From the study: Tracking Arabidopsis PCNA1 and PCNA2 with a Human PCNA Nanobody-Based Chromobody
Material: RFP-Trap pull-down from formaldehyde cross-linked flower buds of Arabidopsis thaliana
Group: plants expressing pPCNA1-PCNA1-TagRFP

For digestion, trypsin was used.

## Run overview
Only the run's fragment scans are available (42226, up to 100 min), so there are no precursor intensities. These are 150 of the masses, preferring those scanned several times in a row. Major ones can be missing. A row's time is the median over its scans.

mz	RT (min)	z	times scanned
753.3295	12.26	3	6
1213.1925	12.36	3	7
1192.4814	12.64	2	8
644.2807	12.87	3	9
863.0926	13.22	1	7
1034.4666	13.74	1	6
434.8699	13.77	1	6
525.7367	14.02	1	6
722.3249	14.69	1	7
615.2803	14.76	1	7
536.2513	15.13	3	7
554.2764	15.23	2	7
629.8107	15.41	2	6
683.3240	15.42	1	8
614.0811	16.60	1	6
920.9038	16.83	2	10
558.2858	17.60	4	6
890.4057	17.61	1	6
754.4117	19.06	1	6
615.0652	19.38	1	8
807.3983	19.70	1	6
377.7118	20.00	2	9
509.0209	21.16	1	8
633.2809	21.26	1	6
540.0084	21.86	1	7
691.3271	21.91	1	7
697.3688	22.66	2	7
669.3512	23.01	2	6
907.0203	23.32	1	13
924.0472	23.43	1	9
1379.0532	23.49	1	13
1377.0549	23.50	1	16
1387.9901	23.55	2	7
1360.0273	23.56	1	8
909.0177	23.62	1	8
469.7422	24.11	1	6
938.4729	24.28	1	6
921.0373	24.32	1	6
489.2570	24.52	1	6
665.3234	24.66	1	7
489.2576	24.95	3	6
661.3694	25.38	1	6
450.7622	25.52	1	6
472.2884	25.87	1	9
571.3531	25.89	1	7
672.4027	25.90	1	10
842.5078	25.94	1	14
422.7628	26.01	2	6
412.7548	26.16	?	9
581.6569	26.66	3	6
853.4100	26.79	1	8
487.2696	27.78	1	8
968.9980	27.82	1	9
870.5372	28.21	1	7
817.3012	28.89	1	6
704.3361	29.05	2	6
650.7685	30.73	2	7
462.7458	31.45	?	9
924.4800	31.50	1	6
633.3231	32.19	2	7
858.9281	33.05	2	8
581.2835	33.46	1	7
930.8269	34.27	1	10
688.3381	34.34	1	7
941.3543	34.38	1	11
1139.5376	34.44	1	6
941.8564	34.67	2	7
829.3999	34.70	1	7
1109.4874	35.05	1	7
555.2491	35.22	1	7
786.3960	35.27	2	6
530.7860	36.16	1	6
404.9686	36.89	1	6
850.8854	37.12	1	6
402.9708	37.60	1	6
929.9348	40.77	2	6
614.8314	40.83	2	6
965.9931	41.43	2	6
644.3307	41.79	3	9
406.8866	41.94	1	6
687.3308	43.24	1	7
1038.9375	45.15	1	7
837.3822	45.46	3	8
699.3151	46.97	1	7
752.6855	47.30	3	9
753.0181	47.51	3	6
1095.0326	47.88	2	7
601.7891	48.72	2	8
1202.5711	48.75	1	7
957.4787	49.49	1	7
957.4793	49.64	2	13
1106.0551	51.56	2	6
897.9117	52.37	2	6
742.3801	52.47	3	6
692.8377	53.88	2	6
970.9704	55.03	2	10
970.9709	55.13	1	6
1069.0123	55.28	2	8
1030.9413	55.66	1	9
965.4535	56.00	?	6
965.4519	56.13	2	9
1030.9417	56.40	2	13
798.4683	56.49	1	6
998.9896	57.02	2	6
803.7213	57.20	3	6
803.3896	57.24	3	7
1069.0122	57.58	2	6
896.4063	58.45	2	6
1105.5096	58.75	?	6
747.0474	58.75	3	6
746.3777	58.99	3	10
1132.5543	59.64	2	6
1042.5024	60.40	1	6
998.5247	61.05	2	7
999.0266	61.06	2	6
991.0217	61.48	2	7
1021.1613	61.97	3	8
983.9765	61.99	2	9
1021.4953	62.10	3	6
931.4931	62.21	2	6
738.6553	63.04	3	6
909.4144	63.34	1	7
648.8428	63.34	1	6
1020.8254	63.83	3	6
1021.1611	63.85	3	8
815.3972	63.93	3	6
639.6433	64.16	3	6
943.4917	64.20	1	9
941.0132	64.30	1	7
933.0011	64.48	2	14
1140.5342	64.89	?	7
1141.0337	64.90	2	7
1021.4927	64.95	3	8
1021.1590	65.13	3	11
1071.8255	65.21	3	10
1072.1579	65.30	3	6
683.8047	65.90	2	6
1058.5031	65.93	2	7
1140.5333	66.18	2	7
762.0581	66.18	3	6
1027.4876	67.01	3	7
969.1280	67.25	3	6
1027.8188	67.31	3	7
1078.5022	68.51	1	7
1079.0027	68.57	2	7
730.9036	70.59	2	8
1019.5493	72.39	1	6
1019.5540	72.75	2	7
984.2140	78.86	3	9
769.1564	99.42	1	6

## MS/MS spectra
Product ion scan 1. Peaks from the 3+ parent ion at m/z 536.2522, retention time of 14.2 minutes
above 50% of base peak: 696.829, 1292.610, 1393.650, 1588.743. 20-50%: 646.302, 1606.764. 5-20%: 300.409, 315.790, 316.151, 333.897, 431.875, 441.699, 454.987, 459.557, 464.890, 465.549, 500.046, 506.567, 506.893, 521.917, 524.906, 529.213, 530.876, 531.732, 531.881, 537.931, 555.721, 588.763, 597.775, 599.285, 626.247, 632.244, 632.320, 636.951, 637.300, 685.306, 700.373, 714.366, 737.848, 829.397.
Peaks accounted for: {"y(6)": 714.37, "y(7) +N[+0.9840]": 829.40, "y(10) 2+ +MPH": 597.78, "y(11) 2+ +P": 646.30, "y(12) 2+ +T": 696.83, "y(12) 3+": 464.89, "b(3) +DVT": 316.15, "b(10) 2+": 555.72, "y(13)-NH3 2+": 737.85}
Possible peptides: {"DVTPMPHN[+0.9840]GC[+57.0215]RPPK": 0.85}
From: Small ribosomal subunit protein uS11c (rps11, P56802)

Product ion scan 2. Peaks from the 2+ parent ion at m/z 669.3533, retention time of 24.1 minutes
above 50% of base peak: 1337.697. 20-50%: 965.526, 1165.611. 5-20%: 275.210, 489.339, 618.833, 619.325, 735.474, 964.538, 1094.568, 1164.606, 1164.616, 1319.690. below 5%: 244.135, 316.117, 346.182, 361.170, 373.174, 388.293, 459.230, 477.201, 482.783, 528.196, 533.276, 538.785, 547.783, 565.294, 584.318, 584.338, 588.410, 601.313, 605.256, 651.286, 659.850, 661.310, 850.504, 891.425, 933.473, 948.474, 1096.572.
Peaks accounted for: {"y(2) +KK": 275.21, "y(3) +L": 388.29, "y(4) +T": 489.34, "y(5) +V": 588.41, "y(6) +F": 735.47, "y(7) +D": 850.50, "y(8) +N[+0.9840]": 965.53, "y(9) +E": 1094.57, "y(9) 2+": 547.78, "y(10) +A": 1165.61, "y(11) 2+ +A": 618.83, "b(4)": 373.17, "y(9)-H2O 2+": 538.79, "parent": 1337.70, "int. AEN[+0.9840]": 316.12, "int. N[+0.9840]DFV": 477.20}
Possible peptides: {"TAAEN[+0.9840]DFVTLKK": 0.98}
From: Keratin, type II cytoskeletal 2 epidermal (KRT2, P35908, Homo sapiens) (or a close relative), a common contaminant

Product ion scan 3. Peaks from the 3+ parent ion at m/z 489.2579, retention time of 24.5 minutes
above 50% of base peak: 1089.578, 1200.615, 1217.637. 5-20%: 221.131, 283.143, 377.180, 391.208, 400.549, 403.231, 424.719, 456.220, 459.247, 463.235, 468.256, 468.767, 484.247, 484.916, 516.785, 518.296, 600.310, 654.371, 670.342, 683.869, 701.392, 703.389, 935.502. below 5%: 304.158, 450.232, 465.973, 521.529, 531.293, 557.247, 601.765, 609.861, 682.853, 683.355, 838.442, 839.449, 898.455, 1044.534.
Peaks accounted for: {"y(2) +ER": 304.16, "y(3) +V": 403.23, "y(4) +Q": 531.29, "y(6) +GI": 701.39, "y(7) +H": 838.44, "y(8) +P": 935.50, "y(8) 2+": 468.26, "y(9) 2+ +P": 516.79, "y(10) +G": 1089.58, "y(11) +Q": 1217.64, "y(12) 2+ +F": 682.85, "b(3) +TFQ": 377.18, "y(8)-H2O 2+": 459.25, "y(11)-NH3": 1200.62, "y(11)-H2O 2+": 600.31, "a(2)": 221.13, "y(12) 2+ 13C": 683.36}
Possible peptides: {"TFQGPPHGIQVER": 0.99}
From: Ribulose bisphosphate carboxylase large chain (rbcL, O03042)

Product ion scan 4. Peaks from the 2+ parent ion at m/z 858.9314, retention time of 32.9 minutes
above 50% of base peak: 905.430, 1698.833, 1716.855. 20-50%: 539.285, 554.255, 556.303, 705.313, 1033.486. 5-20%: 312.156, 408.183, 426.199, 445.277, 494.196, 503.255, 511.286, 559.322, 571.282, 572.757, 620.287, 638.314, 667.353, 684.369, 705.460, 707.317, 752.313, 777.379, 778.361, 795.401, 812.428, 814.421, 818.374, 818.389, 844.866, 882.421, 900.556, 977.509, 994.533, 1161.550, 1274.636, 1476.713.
Peaks accounted for: {"y(4)": 503.26, "y(6) +SD": 705.31, "y(7) +I": 818.39, "y(8) +S": 905.43, "y(9) +Q": 1033.49, "y(10) +Q": 1161.55, "y(11) +L": 1274.64, "b(5)": 556.30, "b(6) +Q": 684.37, "b(7) +Q": 812.43, "y(10)-NH3 2+": 572.76, "b(3)-NH3": 312.16, "b(4)-NH3": 426.20, "b(5)-NH3": 539.29, "b(6)-NH3": 667.35, "b(7)-NH3": 795.40, "b(8)-NH3": 882.42, "b(9)-H2O": 994.53, "parent": 1716.86}
Possible peptides: {"QISNLQQSISDAEQR": 0.99}
From: Keratin, type II cytoskeletal 1 (KRT1, P04264, Homo sapiens) (or a close relative), a common contaminant

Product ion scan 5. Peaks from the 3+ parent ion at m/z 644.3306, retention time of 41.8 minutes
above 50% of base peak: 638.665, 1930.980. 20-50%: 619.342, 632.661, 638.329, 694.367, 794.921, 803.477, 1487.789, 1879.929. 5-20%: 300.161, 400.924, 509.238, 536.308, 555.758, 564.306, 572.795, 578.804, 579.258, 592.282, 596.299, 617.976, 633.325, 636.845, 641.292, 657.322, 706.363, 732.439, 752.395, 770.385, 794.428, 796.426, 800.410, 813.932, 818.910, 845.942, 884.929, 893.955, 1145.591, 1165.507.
Peaks accounted for: {"y(6)": 732.44, "y(7) +A": 803.48, "y(11) 2+": 636.85, "y(12) 2+ +D": 694.37, "y(14) 2+ +TV": 794.43, "b(13) 2+": 706.36, "b(6)-H2O": 641.29, "b(10)-H2O 2+": 555.76, "b(15)-NH3 2+": 818.91, "parent-H2O 3+": 638.33, "parent-NH3 3+": 638.67}
Possible peptides: {"QNTTVDKPEDAIVIEMK": 0.99}
From: Proliferating cellular nuclear antigen 1 (PCNA, Q9M7Q7)

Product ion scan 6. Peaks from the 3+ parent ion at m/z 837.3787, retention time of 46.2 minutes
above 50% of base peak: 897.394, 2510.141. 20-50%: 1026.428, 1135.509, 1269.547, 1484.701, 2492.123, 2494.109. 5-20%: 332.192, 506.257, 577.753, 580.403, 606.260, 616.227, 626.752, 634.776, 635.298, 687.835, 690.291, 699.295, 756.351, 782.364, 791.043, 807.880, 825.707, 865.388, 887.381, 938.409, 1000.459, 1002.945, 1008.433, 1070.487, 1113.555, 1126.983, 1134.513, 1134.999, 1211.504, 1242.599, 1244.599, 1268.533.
Peaks accounted for: {"y(4)": 332.19, "y(6) +SS": 506.26, "y(7) +E": 635.30, "y(8) +F": 782.36, "y(9) +D": 897.39, "y(10) +E": 1026.43, "y(11) 2+ +Q": 577.75, "y(12) +G": 1211.50, "y(12) 2+": 606.26, "y(13) +G": 1268.53, "y(13) 2+": 634.78, "y(14) 2+ +E": 699.30, "y(21) 2+": 1134.51, "b(7)": 887.38, "b(8) +L": 1000.46, "b(9) +L": 1113.56, "b(10) +E": 1242.60, "b(13) +GGQ": 1484.70, "b(16) 2+ +EDF": 938.41, "b(17) 2+ +E": 1002.95, "y(10)-H2O": 1008.43, "y(14)-H2O 2+": 690.29, "parent": 2510.14}
Possible peptides: {"EIETYHNLLEGGQEDFESSGAGK": 0.99}
From: Keratin, type I cytoskeletal 9 (KRT9, P35527, Homo sapiens) (or a close relative), a common contaminant

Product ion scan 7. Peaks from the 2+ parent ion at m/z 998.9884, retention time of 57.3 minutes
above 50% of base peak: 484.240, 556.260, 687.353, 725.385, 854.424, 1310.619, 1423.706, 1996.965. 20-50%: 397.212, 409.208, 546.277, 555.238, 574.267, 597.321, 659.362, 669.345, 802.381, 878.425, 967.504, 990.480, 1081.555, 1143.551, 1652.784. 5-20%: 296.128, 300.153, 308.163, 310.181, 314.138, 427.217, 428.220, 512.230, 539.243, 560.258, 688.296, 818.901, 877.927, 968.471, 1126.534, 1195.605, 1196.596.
Peaks accounted for: {"y(2) +YK": 310.18, "y(3) +S": 397.21, "y(4) +S": 484.24, "y(5) +I": 597.32, "y(6) +Q": 725.39, "y(7) +E": 854.42, "y(8) +I": 967.50, "y(9) +N": 1081.56, "y(10) +N": 1195.61, "y(11) +D": 1310.62, "y(12) +I": 1423.71, "y(15) 2+ +TTE": 877.93, "b(5)": 574.27, "b(6) +I": 687.35, "b(7) +D": 802.38, "b(10) +NNI": 1143.55, "y(14)-NH3 2+": 818.90, "b(4)-H2O": 427.22, "b(5)-H2O": 556.26, "b(6)-H2O": 669.35, "b(10)-NH3": 1126.53, "a(5)": 546.28, "a(6)": 659.36, "parent-NH3 2+": 990.48, "parent": 1996.97, "y(15) 2+ 13C": 878.43}
Possible peptides: {"ELTTEIDNNIEQISSYK": 0.99}
From: Keratin, type I cytoskeletal 10 (KRT10, P13645, Homo sapiens) (or a close relative), a common contaminant

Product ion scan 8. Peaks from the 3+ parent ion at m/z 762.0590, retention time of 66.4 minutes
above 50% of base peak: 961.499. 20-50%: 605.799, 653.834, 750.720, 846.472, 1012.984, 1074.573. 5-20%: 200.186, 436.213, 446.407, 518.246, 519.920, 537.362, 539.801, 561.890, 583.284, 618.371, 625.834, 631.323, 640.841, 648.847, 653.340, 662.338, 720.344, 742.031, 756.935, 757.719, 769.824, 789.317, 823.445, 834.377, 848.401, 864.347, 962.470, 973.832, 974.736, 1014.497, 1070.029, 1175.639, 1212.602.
Peaks accounted for: {"y(7)": 846.47, "y(8) +D": 961.50, "y(9) +L": 1074.57, "y(10) +T": 1175.64, "b(7)": 823.45, "b(11) 2+": 605.80, "b(12) 2+ +L": 662.34, "b(15) 2+ +DND": 834.38, "b(18) 2+ +IML": 1012.98, "b(12)-H2O 2+": 653.34, "b(12)-NH3 2+": 653.83}
Possible peptides: {"IITHPNFN[+0.9840]GNTLDNDIMLIK": 0.80, "IITHPNFNGN[+0.9840]TLDNDIMLIK": 0.05}
Localization is not certain.
From: Trypsin (P00761, Sus scrofa), a common contaminant

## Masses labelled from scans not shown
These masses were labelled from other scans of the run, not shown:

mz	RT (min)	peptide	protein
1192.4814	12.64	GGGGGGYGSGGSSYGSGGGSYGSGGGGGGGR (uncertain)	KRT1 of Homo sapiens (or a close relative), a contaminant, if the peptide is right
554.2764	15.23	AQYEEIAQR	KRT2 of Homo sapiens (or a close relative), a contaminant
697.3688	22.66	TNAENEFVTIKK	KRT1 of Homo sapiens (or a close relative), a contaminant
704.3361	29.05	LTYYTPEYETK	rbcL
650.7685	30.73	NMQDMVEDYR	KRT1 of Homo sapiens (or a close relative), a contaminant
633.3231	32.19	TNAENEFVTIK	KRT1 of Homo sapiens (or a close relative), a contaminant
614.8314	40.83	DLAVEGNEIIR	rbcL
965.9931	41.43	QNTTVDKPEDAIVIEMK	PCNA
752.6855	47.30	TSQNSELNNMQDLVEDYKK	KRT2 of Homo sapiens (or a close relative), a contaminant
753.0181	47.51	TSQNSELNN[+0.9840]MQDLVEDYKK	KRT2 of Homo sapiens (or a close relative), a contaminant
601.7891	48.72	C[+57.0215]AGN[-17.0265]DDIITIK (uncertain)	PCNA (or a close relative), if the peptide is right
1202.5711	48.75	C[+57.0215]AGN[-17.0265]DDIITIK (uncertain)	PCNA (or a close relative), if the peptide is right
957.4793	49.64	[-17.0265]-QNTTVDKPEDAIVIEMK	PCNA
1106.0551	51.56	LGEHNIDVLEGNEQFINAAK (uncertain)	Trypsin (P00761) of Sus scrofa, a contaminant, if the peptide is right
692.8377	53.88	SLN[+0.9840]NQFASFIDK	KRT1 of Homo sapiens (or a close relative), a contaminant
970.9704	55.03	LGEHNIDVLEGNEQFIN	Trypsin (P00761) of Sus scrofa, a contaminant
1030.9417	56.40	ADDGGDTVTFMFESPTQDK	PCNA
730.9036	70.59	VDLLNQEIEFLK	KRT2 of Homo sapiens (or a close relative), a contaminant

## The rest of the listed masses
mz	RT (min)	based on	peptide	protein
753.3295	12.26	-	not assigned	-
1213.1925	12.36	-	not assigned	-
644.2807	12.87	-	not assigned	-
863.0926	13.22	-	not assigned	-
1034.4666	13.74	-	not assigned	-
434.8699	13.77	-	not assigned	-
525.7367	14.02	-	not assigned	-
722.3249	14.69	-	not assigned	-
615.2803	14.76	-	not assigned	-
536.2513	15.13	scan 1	DVTPMPHN[+0.9840]GC[+57.0215]RPPK	rps11
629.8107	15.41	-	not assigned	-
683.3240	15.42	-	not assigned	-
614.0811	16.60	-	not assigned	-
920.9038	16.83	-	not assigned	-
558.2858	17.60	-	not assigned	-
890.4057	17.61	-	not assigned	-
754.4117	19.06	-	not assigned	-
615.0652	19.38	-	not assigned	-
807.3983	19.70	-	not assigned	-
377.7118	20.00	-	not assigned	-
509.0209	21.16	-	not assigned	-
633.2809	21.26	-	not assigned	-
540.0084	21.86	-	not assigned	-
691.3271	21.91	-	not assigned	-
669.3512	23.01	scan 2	TAAEN[+0.9840]DFVTLKK	KRT2 of Homo sapiens (or a close relative), a contaminant
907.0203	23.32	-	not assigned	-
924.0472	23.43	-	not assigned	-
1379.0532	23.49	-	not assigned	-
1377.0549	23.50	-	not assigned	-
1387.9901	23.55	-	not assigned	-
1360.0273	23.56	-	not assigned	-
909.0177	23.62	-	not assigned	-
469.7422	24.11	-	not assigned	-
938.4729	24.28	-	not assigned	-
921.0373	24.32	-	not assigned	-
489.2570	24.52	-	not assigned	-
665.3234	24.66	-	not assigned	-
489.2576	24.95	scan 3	TFQGPPHGIQVER	rbcL
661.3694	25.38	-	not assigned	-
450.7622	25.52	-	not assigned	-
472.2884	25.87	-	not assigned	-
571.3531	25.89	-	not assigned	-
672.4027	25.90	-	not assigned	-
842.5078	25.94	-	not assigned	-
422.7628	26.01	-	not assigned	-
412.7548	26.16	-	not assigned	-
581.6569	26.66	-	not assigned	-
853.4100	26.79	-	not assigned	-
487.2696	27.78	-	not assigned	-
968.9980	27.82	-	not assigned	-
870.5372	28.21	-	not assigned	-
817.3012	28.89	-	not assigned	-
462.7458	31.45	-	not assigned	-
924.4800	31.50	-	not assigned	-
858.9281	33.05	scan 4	QISNLQQSISDAEQR	KRT1 of Homo sapiens (or a close relative), a contaminant
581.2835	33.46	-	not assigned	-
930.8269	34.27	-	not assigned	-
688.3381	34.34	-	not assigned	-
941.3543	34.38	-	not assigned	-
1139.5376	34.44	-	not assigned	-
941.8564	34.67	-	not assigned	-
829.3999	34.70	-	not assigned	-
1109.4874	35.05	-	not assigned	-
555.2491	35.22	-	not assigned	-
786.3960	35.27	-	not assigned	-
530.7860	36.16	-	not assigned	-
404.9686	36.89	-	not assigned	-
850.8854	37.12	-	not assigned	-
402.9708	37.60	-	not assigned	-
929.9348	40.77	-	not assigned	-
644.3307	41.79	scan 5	QNTTVDKPEDAIVIEMK	PCNA
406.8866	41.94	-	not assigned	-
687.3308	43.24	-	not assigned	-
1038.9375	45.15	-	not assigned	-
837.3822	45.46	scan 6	EIETYHNLLEGGQEDFESSGAGK	KRT9 of Homo sapiens (or a close relative), a contaminant
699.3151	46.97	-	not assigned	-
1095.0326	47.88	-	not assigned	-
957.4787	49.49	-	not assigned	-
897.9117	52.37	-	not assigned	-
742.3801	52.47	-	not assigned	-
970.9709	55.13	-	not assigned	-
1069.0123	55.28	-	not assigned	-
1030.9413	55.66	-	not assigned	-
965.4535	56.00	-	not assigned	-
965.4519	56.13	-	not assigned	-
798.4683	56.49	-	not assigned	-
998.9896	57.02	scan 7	ELTTEIDNNIEQISSYK	KRT10 of Homo sapiens (or a close relative), a contaminant
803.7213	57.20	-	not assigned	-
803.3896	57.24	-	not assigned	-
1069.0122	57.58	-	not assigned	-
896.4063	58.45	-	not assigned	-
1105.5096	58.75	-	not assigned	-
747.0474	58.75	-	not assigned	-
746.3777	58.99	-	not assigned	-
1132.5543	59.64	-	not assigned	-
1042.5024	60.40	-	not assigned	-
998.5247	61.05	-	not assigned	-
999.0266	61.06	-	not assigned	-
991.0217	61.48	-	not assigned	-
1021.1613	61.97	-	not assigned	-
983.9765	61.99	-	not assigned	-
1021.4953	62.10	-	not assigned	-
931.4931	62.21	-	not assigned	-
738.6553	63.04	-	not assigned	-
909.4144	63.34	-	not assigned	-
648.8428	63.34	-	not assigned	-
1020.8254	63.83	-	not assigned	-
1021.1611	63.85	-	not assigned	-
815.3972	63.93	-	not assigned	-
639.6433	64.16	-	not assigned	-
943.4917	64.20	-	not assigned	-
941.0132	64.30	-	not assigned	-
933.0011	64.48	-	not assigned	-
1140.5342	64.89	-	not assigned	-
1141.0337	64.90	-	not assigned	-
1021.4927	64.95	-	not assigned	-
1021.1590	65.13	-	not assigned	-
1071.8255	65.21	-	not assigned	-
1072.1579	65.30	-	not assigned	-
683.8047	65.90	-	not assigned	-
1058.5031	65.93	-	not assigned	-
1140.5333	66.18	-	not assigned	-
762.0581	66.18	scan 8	IITHPNFN[+0.9840]GNTLDNDIMLIK (site uncertain)	Trypsin (P00761) of Sus scrofa, a contaminant
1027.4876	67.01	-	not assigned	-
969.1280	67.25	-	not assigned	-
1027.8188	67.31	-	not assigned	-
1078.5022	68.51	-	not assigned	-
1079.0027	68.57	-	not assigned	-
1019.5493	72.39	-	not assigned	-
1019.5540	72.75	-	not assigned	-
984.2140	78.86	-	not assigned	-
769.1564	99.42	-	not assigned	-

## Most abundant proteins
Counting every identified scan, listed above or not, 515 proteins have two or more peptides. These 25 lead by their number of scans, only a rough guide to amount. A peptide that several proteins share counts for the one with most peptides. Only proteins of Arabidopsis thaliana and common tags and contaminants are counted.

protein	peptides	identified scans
Keratin, type I cytoskeletal 10 (KRT10, P13645, Homo sapiens), a common contaminant	73	340
Keratin, type II cytoskeletal 1 (KRT1, P04264, Homo sapiens), a common contaminant	74	330
Proliferating cellular nuclear antigen 1 (PCNA, Q9M7Q7)	42	325
Keratin, type II cytoskeletal 2 epidermal (KRT2, P35908, Homo sapiens), a common contaminant	60	269
Trypsin (P00761, Sus scrofa), a common contaminant	14	161
Keratin, type I cytoskeletal 9 (KRT9, P35527, Homo sapiens), a common contaminant	41	105
Ribulose bisphosphate carboxylase large chain (rbcL, O03042)	25	63
Albumin (ALB, P02768, Homo sapiens), a common contaminant	27	46
Keratin, type I cytoskeletal 14 (KRT14, P02533, Homo sapiens), a common contaminant	24	37
Polyprotein of EF-Ts, chloroplastic (PETs, Q9SZD6)	23	37
Vegetative storage protein 1 (VSP1, O49195)	13	36
Keratin, type II cytoskeletal 5 (KRT5, P13647, Homo sapiens), a common contaminant	16	35
Elongation factor 2 (LOS1, Q9ASR1)	18	26
Desmoglein-1 (DSG1, Q02413, Homo sapiens), a common contaminant	16	26
Myrosinase 2 (TGG2, Q9C5C2)	11	26
Small ribosomal subunit protein eS4z (RPS4A, Q93VH9) (or a close relative)	12	25
Heat shock 70 kDa protein 1 (HSP70-1, P22953)	16	24
T-complex protein 1 subunit zeta 1 (CCT6A, Q9M888)	13	23
Acetyl-CoA carboxylase 1 (ACC1, Q38970)	19	22
Actin-7 (ACT7, P53492)	8	22
Chaperonin 60 subunit alpha 1, chloroplastic (CPN60A1, P21238)	15	21
Coatomer subunit alpha-1 (At1g62020, Q94A40)	16	20
Large ribosomal subunit protein uL4y (RPL4D, P49691)	12	20
ATP synthase subunit beta, chloroplastic (atpB, P19366)	11	18
Small ribosomal subunit protein uS5c (rps5, P93014)	10	18